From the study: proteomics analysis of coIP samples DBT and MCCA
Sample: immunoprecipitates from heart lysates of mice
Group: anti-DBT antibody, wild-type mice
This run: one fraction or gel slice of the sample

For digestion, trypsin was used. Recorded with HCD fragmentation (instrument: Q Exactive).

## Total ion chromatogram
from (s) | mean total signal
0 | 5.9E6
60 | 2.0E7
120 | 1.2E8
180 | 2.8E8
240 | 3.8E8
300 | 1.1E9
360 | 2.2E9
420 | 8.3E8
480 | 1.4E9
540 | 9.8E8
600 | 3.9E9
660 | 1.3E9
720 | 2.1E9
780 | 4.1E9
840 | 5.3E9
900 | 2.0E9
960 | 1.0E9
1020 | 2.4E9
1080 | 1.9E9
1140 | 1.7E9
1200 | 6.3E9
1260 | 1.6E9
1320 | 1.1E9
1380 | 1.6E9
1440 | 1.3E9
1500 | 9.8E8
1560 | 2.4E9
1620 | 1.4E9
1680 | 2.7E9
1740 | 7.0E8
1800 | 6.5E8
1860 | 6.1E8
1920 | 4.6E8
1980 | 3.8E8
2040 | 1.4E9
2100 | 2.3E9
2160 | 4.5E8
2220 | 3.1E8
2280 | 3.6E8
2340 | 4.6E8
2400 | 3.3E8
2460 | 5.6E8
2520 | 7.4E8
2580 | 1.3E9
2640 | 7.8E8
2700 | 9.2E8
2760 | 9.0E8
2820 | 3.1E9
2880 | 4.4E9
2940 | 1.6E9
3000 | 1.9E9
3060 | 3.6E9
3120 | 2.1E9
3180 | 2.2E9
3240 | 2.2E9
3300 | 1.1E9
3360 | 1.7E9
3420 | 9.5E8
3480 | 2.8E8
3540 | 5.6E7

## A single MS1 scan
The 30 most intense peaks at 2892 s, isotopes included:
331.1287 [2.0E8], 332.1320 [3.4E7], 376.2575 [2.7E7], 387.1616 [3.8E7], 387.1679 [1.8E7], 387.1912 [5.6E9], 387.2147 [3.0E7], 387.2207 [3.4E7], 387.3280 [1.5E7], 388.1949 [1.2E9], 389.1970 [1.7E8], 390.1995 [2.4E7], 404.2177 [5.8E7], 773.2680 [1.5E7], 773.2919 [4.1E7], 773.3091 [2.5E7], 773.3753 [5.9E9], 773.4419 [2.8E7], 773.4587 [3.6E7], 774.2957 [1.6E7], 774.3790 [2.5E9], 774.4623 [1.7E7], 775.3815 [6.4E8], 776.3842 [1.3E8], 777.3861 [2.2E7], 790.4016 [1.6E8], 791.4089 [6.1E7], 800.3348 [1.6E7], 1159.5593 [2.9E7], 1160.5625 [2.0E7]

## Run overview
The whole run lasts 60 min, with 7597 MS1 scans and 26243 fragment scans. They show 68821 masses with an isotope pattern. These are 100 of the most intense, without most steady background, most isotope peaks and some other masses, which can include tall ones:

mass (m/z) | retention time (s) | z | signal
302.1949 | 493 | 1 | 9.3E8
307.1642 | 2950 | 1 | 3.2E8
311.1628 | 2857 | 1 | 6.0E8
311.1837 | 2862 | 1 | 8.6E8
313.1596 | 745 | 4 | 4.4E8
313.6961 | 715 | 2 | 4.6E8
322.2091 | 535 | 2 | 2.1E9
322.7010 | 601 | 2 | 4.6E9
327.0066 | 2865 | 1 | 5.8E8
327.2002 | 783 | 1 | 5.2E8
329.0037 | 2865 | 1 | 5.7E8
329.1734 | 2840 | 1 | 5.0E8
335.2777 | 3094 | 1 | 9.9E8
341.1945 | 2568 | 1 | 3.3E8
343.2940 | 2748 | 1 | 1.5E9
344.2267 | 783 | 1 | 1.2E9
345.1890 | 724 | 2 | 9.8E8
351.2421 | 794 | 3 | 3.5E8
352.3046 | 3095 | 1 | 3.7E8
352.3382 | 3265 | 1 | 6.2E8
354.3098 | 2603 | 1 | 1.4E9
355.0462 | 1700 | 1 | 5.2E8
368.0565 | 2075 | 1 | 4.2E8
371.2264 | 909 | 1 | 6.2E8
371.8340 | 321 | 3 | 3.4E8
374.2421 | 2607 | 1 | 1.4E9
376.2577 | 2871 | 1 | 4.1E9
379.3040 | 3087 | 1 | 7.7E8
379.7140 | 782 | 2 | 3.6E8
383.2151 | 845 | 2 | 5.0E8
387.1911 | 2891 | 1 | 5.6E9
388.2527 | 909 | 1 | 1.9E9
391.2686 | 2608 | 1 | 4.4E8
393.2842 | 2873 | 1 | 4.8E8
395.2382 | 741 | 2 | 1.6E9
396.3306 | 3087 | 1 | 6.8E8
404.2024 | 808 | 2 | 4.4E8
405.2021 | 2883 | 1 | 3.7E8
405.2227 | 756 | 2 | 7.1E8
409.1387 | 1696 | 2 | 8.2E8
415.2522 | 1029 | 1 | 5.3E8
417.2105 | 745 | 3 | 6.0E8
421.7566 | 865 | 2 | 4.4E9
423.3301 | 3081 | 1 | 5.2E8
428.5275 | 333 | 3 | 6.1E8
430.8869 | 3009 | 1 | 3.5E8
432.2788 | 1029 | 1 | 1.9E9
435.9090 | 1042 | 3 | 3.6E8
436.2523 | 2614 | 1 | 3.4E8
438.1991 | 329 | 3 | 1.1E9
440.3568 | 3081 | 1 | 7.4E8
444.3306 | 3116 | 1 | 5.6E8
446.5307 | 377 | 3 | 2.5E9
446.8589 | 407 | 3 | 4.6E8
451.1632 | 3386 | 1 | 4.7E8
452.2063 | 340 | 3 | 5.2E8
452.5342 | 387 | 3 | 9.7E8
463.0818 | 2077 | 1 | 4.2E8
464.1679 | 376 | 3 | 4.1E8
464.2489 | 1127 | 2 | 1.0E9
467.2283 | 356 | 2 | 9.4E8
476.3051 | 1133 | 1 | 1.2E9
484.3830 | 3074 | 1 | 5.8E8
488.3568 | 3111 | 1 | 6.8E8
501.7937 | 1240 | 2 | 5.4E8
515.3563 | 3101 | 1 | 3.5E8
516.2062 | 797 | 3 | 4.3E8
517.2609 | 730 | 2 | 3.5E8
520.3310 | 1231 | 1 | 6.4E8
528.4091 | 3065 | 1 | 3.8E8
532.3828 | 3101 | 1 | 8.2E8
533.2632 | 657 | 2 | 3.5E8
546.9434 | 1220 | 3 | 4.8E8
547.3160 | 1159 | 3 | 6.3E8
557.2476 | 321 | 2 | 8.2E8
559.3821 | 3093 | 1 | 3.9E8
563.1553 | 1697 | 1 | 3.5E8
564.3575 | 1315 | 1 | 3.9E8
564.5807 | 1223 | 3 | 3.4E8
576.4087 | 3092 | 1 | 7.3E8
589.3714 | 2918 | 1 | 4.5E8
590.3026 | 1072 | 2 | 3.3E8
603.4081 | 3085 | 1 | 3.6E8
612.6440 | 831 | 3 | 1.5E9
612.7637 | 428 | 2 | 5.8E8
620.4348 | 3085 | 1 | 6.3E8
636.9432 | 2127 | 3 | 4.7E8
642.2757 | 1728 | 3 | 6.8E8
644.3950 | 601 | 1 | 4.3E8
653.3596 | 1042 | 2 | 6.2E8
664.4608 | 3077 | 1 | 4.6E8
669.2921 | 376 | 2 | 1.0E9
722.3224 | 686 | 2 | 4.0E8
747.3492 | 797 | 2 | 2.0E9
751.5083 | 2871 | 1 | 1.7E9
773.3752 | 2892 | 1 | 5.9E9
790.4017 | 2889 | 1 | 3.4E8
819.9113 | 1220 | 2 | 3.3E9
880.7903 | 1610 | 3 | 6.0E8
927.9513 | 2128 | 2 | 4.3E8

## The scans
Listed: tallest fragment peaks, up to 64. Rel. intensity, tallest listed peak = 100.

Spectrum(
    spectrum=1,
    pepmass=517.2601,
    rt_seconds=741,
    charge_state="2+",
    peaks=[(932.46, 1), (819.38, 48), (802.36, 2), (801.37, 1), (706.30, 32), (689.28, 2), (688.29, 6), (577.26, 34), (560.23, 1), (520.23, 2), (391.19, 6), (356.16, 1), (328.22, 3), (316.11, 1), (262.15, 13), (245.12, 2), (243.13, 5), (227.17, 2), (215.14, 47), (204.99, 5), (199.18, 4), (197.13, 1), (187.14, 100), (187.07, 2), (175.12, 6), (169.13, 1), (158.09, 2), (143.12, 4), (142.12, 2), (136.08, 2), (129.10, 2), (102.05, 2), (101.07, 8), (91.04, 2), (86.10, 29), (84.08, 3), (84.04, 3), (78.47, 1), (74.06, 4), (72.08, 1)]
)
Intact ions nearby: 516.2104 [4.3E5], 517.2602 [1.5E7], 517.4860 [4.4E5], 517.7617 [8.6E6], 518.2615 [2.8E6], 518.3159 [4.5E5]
Putative IDs:
#1 TLLEGEESR - 0.99
Protein: Keratin, type II cytoskeletal 1 (KRT1, P04264, Homo sapiens) (or a close relative), a common contaminant
Fragment matches:
175.12  y1
262.15  y2
391.19  y3
520.23  y4
577.26  y5
706.30  y6
819.38  y7
932.46  y8
215.14  b2
328.22  b3
158.09  y1-17
245.12  y2-17
560.23  y5-17
688.29  y6-18
801.37  y7-18
802.36  y7-17
197.13  b2-18
74.06  a1
187.14  a2
187.07  int. EG
199.18  int. LL-28
227.17  int. LL
243.13  int. LE
316.11  int. EGE
84.04  immonium E-18
86.10  immonium L/I
102.05  immonium E

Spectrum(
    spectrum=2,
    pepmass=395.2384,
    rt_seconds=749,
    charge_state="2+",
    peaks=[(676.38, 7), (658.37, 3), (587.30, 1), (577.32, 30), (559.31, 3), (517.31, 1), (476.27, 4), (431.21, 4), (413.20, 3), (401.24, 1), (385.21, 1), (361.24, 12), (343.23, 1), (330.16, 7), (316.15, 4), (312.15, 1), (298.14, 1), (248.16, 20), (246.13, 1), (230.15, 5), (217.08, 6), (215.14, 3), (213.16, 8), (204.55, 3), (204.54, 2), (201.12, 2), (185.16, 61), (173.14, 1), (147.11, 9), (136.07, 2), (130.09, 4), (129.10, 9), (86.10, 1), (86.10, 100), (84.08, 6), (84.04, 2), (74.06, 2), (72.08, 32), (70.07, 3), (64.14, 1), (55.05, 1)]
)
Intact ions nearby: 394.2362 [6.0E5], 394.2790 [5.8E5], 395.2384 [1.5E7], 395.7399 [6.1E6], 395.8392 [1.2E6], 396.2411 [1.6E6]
Putative IDs:
#1 LVTDLTK - 0.99
Protein: Albumin (ALB, P02769, Bos taurus), a common contaminant
Fragment matches:
147.11  y1
248.16  y2
361.24  y3
476.27  y4
577.32  y5
676.38  y6
213.16  b2
129.10  y1-18
130.09  y1-17
230.15  y2-18
343.23  y3-18
559.31  y5-18
658.37  y6-18
185.16  a2
201.12  int. VT
215.14  int. LT
217.08  int. TD
298.14  int. VTD-18
312.15  int. TDL-18
316.15  int. VTD
330.16  int. TDL
431.21  int. TDLT
72.08  immonium V
74.06  immonium T
84.08  immonium K-17
86.10  immonium L/I

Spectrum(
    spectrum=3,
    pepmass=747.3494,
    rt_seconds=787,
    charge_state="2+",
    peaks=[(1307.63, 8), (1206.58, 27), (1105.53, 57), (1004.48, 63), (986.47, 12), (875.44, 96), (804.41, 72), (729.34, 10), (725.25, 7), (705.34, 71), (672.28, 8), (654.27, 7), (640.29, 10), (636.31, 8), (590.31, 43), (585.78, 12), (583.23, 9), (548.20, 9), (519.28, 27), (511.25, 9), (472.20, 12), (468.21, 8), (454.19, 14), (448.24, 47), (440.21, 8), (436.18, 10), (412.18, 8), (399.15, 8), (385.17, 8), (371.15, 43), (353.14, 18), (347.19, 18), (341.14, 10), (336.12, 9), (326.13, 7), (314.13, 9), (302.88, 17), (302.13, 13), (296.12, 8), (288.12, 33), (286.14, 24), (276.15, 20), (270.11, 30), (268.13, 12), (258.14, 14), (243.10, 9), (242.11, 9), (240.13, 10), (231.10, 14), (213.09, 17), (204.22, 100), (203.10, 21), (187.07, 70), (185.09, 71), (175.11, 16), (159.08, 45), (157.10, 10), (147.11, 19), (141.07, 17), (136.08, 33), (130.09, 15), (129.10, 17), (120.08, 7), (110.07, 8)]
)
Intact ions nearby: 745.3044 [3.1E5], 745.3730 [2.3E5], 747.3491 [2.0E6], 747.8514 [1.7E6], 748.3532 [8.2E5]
Putative IDs:
#1 GETTTEAVDAATAEK - 0.99
Protein: Immunoglobulin G-binding protein G (spg, P06654, Streptococcus sp.), a common contaminant
Fragment matches:
147.11  y1
276.15  y2
347.19  y3
448.24  y4
519.28  y5
590.31  y6
705.34  y7
804.41  y8
875.44  y9
1004.48  y10
1105.53  y11
1206.58  y12
1307.63  y13
187.07  b2
288.12  b3
129.10  y1-18
130.09  y1-17
258.14  y2-18
986.47  y10-18
270.11  b3-18
371.15  b4-18
472.20  b5-18
672.28  b7-18
159.08  a2
175.11  int. TT-28
185.09  int. TT-18
203.10  int. TT
213.09  int. ET-18
231.10  int. ET
286.14  int. AVD
302.13  int. TEA

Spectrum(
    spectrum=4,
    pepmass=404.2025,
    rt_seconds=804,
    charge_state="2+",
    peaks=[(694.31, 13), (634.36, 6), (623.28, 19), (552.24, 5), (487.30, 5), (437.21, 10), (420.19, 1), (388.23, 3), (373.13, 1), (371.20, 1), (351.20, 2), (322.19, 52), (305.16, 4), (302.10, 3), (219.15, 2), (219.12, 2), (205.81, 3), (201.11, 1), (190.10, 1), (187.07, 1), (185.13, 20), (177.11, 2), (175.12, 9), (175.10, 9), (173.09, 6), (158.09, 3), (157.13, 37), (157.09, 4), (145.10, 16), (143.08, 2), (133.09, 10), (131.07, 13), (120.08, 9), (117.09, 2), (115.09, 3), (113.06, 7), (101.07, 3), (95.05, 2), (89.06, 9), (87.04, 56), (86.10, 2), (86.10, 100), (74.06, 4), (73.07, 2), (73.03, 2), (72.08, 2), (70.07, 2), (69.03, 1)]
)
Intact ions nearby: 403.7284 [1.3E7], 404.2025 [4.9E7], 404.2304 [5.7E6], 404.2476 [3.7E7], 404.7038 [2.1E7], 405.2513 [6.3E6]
Putative IDs:
#1 LAADDFR - 0.99
Protein: Keratin, type I cytoskeletal 10 (KRT10, P13645, Homo sapiens) (or a close relative), a common contaminant
Fragment matches:
175.12  y1
322.19  y2
437.21  y3
552.24  y4
623.28  y5
694.31  y6
185.13  b2
158.09  y1-17
305.16  y2-17
420.19  y3-17
157.13  a2
115.09  int. AA-28
143.08  int. AA
187.07  int. AD
302.10  int. ADD
373.13  int. AADD
86.10  immonium L/I
120.08  immonium F

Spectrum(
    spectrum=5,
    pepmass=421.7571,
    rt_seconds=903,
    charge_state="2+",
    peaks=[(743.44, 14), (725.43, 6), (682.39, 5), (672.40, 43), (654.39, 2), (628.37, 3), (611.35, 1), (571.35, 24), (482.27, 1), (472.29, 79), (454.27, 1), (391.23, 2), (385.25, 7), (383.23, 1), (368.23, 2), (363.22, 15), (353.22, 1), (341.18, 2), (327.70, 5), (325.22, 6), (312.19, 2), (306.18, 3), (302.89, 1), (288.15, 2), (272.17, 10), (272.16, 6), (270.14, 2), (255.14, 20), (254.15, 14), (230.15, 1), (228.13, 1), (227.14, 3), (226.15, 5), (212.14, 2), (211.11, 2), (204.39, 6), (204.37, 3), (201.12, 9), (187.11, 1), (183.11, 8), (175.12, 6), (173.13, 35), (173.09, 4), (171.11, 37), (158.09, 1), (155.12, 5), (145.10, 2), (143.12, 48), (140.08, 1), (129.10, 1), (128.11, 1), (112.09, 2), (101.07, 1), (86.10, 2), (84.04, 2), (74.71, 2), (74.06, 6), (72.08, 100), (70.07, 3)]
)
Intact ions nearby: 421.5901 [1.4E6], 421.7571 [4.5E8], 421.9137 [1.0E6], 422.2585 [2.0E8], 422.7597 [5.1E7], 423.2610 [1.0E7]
Putative IDs:
#1 VATVSLPR - 0.99
Protein: Trypsin (P00761, Sus scrofa), a common contaminant
Fragment matches:
175.12  y1
272.17  y2
385.25  y3
472.29  y4
672.40  y6
743.44  y7
171.11  b2
272.16  b3
158.09  y1-17
255.14  y2-17
368.23  y3-17
228.13  y4-17^2
654.39  y6-18
327.70  y6-18^2
725.43  y7-18
363.22  y7-18^2
254.15  b3-18
353.22  b4-18
143.12  a2
145.10  int. AT-28
173.09  int. AT
173.13  int. TV-28
183.11  int. TV-18
187.11  int. VS
201.12  int. TV
270.14  int. TVS-18
288.15  int. TVS
70.07  immonium P
72.08  immonium V
74.06  immonium T
86.10  immonium L/I
112.09  immonium R-17

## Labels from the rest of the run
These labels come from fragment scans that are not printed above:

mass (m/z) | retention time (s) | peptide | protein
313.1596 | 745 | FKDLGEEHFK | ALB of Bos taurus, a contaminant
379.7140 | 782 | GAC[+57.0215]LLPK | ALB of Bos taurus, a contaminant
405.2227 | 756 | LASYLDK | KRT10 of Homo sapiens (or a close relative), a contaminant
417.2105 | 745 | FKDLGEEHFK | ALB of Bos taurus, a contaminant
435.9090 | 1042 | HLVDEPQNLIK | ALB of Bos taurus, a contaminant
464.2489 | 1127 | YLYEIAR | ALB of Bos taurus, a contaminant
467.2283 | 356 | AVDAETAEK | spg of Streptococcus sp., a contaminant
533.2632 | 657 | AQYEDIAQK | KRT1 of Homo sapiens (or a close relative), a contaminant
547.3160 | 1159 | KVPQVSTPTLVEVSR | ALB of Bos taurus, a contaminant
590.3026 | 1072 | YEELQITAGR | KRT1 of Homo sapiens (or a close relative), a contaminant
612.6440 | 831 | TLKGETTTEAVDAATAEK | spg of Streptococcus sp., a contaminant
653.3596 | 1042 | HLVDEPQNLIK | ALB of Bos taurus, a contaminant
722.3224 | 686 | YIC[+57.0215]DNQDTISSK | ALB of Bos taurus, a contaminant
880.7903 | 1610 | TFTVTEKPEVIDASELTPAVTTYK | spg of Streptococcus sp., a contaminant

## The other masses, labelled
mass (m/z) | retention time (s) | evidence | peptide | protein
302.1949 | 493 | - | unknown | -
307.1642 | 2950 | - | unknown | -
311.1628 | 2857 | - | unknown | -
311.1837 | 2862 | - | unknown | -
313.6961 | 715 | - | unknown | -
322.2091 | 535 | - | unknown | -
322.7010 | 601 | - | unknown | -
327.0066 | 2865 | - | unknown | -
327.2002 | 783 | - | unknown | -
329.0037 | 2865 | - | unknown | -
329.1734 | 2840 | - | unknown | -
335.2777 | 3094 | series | probably a PEG-type polymer or detergent, one of a series with steps of C2H4O | -
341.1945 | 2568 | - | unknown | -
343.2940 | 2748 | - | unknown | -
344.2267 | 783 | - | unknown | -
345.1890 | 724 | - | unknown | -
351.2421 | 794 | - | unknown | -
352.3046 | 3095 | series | probably a PEG-type polymer or detergent, one of a series with steps of C2H4O | -
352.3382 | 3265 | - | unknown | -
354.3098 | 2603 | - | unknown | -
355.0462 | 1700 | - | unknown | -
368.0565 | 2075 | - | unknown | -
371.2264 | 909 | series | probably a PEG-type polymer or detergent, one of a series with steps of C2H4O | -
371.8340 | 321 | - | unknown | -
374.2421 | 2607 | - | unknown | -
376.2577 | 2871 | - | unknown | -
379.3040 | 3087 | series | probably a PEG-type polymer or detergent, one of a series with steps of C2H4O | -
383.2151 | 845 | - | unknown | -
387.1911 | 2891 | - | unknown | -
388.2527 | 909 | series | probably a PEG-type polymer or detergent, one of a series with steps of C2H4O | -
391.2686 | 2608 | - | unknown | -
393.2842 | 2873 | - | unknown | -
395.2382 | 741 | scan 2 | LVTDLTK | ALB of Bos taurus, a contaminant
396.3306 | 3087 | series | probably a PEG-type polymer or detergent, one of a series with steps of C2H4O | -
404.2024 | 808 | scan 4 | LAADDFR | KRT10 of Homo sapiens (or a close relative), a contaminant
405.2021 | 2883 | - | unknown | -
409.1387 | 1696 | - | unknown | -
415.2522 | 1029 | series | probably a PEG-type polymer or detergent, one of a series with steps of C2H4O | -
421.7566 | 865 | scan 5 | VATVSLPR | Trypsin (P00761) of Sus scrofa, a contaminant
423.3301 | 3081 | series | probably a PEG-type polymer or detergent, one of a series with steps of C2H4O | -
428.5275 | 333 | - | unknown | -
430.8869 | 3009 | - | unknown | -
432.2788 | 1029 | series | probably a PEG-type polymer or detergent, one of a series with steps of C2H4O | -
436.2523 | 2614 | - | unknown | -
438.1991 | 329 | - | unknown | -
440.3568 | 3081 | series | probably a PEG-type polymer or detergent, one of a series with steps of C2H4O | -
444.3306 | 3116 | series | probably a PEG-type polymer or detergent, one of a series with steps of C2H4O | -
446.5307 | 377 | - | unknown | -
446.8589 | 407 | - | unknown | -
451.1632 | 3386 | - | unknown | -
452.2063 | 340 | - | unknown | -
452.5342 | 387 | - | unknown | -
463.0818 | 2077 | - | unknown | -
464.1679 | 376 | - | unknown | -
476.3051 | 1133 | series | probably a PEG-type polymer or detergent, one of a series with steps of C2H4O | -
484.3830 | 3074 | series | probably a PEG-type polymer or detergent, one of a series with steps of C2H4O | -
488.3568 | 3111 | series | probably a PEG-type polymer or detergent, one of a series with steps of C2H4O | -
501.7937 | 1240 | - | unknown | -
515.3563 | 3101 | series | probably a PEG-type polymer or detergent, one of a series with steps of C2H4O | -
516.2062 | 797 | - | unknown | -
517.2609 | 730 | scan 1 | TLLEGEESR | KRT1 of Homo sapiens (or a close relative), a contaminant
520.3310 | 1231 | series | probably a PEG-type polymer or detergent, one of a series with steps of C2H4O | -
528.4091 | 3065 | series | probably a PEG-type polymer or detergent, one of a series with steps of C2H4O | -
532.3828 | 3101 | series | probably a PEG-type polymer or detergent, one of a series with steps of C2H4O | -
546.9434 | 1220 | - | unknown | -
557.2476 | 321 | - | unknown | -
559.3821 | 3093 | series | probably a PEG-type polymer or detergent, one of a series with steps of C2H4O | -
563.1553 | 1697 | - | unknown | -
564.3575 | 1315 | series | probably a PEG-type polymer or detergent, one of a series with steps of C2H4O | -
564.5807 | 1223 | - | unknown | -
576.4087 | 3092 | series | probably a PEG-type polymer or detergent, one of a series with steps of C2H4O | -
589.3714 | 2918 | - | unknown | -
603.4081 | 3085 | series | probably a PEG-type polymer or detergent, one of a series with steps of C2H4O | -
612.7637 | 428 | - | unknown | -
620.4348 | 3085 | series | probably a PEG-type polymer or detergent, one of a series with steps of C2H4O | -
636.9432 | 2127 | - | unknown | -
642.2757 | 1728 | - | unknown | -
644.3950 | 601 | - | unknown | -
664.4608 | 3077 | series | probably a PEG-type polymer or detergent, one of a series with steps of C2H4O | -
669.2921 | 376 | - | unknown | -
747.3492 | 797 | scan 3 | GETTTEAVDAATAEK | spg of Streptococcus sp., a contaminant
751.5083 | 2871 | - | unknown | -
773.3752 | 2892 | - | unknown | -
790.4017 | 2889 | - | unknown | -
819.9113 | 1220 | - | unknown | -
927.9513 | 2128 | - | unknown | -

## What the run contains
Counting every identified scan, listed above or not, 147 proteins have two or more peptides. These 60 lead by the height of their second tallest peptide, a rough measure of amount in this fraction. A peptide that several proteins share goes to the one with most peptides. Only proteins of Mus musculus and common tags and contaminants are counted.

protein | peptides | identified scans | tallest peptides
Immunoglobulin G-binding protein G (spg, P06654, Streptococcus sp.), a common contaminant | 63 | 301 | 2.0E9 1.5E9 9.4E8
Albumin (ALB, P02769, Bos taurus), a common contaminant | 93 | 413 | 1.6E9 1.3E9 1.0E9
Keratin, type I cytoskeletal 10 (KRT10, P13645, Homo sapiens), a common contaminant | 42 | 131 | 7.1E8 4.4E8 2.7E8
Keratin, type II cytoskeletal 1 (KRT1, P04264, Homo sapiens), a common contaminant | 56 | 201 | 3.5E8 3.5E8 3.3E8
Keratin, type II cytoskeletal 2 epidermal (KRT2, P35908, Homo sapiens), a common contaminant | 41 | 92 | 2.2E8 1.5E8 1.3E8
Keratin, type I cytoskeletal 9 (KRT9, P35527, Homo sapiens), a common contaminant | 36 | 93 | 1.4E8 9.4E7 8.2E7
Trypsin (P00761, Sus scrofa), a common contaminant | 10 | 68 | 4.4E9 5.5E7 1.4E7
ADP/ATP translocase 1 (Slc25a4, P48962) | 17 | 23 | 3.8E7 2.4E7 1.9E7
Titin (Ttn, A2ASS6) | 699 | 816 | 3.1E7 2.0E7 1.6E7
Keratin, type II cytoskeletal 5 (KRT5, P13647, Homo sapiens), a common contaminant | 17 | 22 | 2.6E7 2.0E7 1.1E7
Basement membrane-specific heparan sulfate proteoglycan core protein (Hspg2, Q05793) | 86 | 125 | 1.9E7 1.9E7 1.4E7
Myosin-6 (Myh6, Q02566) | 99 | 138 | 2.1E7 1.8E7 1.8E7
Keratin, type I cytoskeletal 14 (KRT14, P02533, Homo sapiens), a common contaminant | 21 | 32 | 2.5E7 1.7E7 1.4E7
Lipoamide acyltransferase component of branched-chain alpha-keto acid dehydrogenase complex, mitochondrial (Dbt, P53395) | 21 | 34 | 2.7E7 1.5E7 1.4E7
Serotransferrin (TF, Q29443, Bos taurus), a common contaminant | 28 | 33 | 1.8E7 1.5E7 1.1E7
Albumin (ALB, P02768, Homo sapiens), a common contaminant | 6 | 9 | 2.4E7 1.4E7 3.4E6
Heterogeneous nuclear ribonucleoprotein U (Hnrnpu, Q8VEK3) | 16 | 22 | 1.4E7 1.3E7 1.2E7
ATP synthase F(1) complex subunit alpha, mitochondrial (Atp5f1a, Q03265) | 17 | 19 | 1.3E7 1.2E7 1.1E7
Sarcoplasmic/endoplasmic reticulum calcium ATPase 2 (Atp2a2, O55143) | 31 | 51 | 1.2E7 1.1E7 9.8E6
Keratin, type II cytoskeletal 6A (KRT6A, P02538, Homo sapiens), a common contaminant | 18 | 20 | 2.8E7 1.0E7 1.0E7
Obscurin (Obscn, A2AAJ9) | 26 | 26 | 1.0E7 9.2E6 5.8E6
Laminin subunit alpha-2 (Lama2, Q60675) | 43 | 48 | 1.2E7 8.7E6 8.0E6
Collagen alpha-1(III) chain (Col3a1, P08121) | 8 | 8 | 1.1E7 8.3E6 3.9E6
Collagen alpha-2(IV) chain (Col4a2, P08122) | 9 | 11 | 8.0E6 7.4E6 4.9E6
Collagen alpha-1(IV) chain (Col4a1, P02463) | 6 | 8 | 1.3E7 7.0E6 6.3E6
Laminin subunit gamma-1 (Lamc1, P02468) | 30 | 35 | 6.6E6 6.6E6 5.7E6
Desmoplakin (Dsp, E9Q557) | 53 | 55 | 6.9E6 6.5E6 4.2E6
trypsin (Try10, Q792Z1) | 2 | 7 | 6.5E6 6.4E6
Collagen alpha-1(I) chain (Col1a1, P11087) | 7 | 7 | 6.3E6 6.1E6 2.6E6
Alpha-1-antiproteinase (SERPINA1, P34955, Bos taurus), a common contaminant | 8 | 9 | 5.8E6 5.7E6 3.7E6
Cytoplasmic dynein 1 heavy chain 1 (Dync1h1, Q9JHU4) | 48 | 51 | 6.6E6 4.7E6 2.9E6
ATP-dependent RNA helicase A (Dhx9, O70133) | 19 | 22 | 4.7E6 4.6E6 3.3E6
Actin, alpha cardiac muscle 1 (Actc1, P68033) (or a close relative) | 10 | 10 | 6.5E6 4.5E6 3.5E6
Trifunctional enzyme subunit alpha, mitochondrial (Hadha, Q8BMS1) | 12 | 13 | 5.0E6 4.2E6 3.9E6
Keratin, type I cytoskeletal 16 (KRT16, P08779, Homo sapiens), a common contaminant | 6 | 8 | 4.3E6 4.2E6 2.5E6
Heterogeneous nuclear ribonucleoprotein L (Hnrnpl, Q8R081) | 9 | 9 | 5.0E6 3.9E6 3.4E6
Hornerin (HRNR, Q86YZ3, Homo sapiens), a common contaminant | 13 | 17 | 1.7E7 3.7E6 3.0E6
Hemoglobin subunit alpha (Hba, P01942) | 4 | 5 | 6.0E6 3.7E6 3.0E6
Laminin subunit beta-2 (Lamb2, Q61292) | 16 | 16 | 3.8E6 3.4E6 2.9E6
Alpha-2-macroglobulin (A2M, Q7SIH1, Bos taurus), a common contaminant | 17 | 17 | 4.3E6 3.3E6 2.9E6
Collagen alpha-2(VI) chain (Col6a2, Q02788) | 9 | 9 | 4.1E6 3.3E6 3.2E6
3-ketoacyl-CoA thiolase, mitochondrial (Acaa2, Q8BWT1) | 8 | 9 | 4.4E6 3.3E6 2.9E6
ATP synthase F(1) complex catalytic subunit beta, mitochondrial (Atp5f1b, P56480) | 14 | 17 | 4.8E6 3.2E6 3.2E6
Ryanodine receptor 2 (Ryr2, E9Q401) | 43 | 44 | 3.1E6 3.1E6 3.0E6
Glyceraldehyde-3-phosphate dehydrogenase (Gapdh, P16858) | 8 | 8 | 5.5E6 3.1E6 3.1E6
Medium-chain specific acyl-CoA dehydrogenase, mitochondrial (Acadm, P45952) | 5 | 5 | 3.7E6 3.1E6 1.9E6
Transthyretin (TTR, O46375, Bos taurus), a common contaminant | 5 | 5 | 5.6E6 3.1E6 2.3E6
E3 ubiquitin-protein ligase UBR5 (Ubr5, Q80TP3) | 16 | 17 | 3.1E6 3.0E6 2.9E6
Filamin-C (Flnc, Q8VHX6) | 39 | 39 | 4.0E6 2.9E6 2.9E6
Collagen alpha-1(VI) chain (Col6a1, Q04857) | 7 | 8 | 3.7E6 2.9E6 2.2E6
Heterogeneous nuclear ribonucleoproteins A2/B1 (Hnrnpa2b1, O88569) | 7 | 7 | 3.7E6 2.9E6 2.3E6
Solute carrier family 25 member 3 (Slc25a3, Q8VEM8) | 4 | 5 | 2.9E6 2.9E6 1.0E6
Dystrophin (Dmd, P11531) | 23 | 24 | 3.1E6 2.8E6 2.0E6
ATP synthase F(1) complex subunit gamma, mitochondrial (Atp5f1c, Q91VR2) | 6 | 7 | 2.8E6 2.8E6 1.9E6
Collagen alpha-1(XV) chain (Col15a1, O35206) | 6 | 7 | 3.2E6 2.8E6 2.1E6
Desmoglein-1 (DSG1, Q02413, Homo sapiens), a common contaminant | 8 | 8 | 1.1E7 2.7E6 1.6E6
Antithrombin-III (Serpinc1, P32261) | 4 | 4 | 4.9E6 2.7E6 1.4E6
Glycogen debranching enzyme (Agl, F8VPN4) | 16 | 16 | 3.1E6 2.4E6 2.3E6
Junction plakoglobin (Jup, Q02257) | 13 | 15 | 4.4E6 2.3E6 2.1E6
2-oxoisovalerate dehydrogenase subunit alpha, mitochondrial (Bckdha, P50136) | 6 | 8 | 2.8E6 2.3E6 2.0E6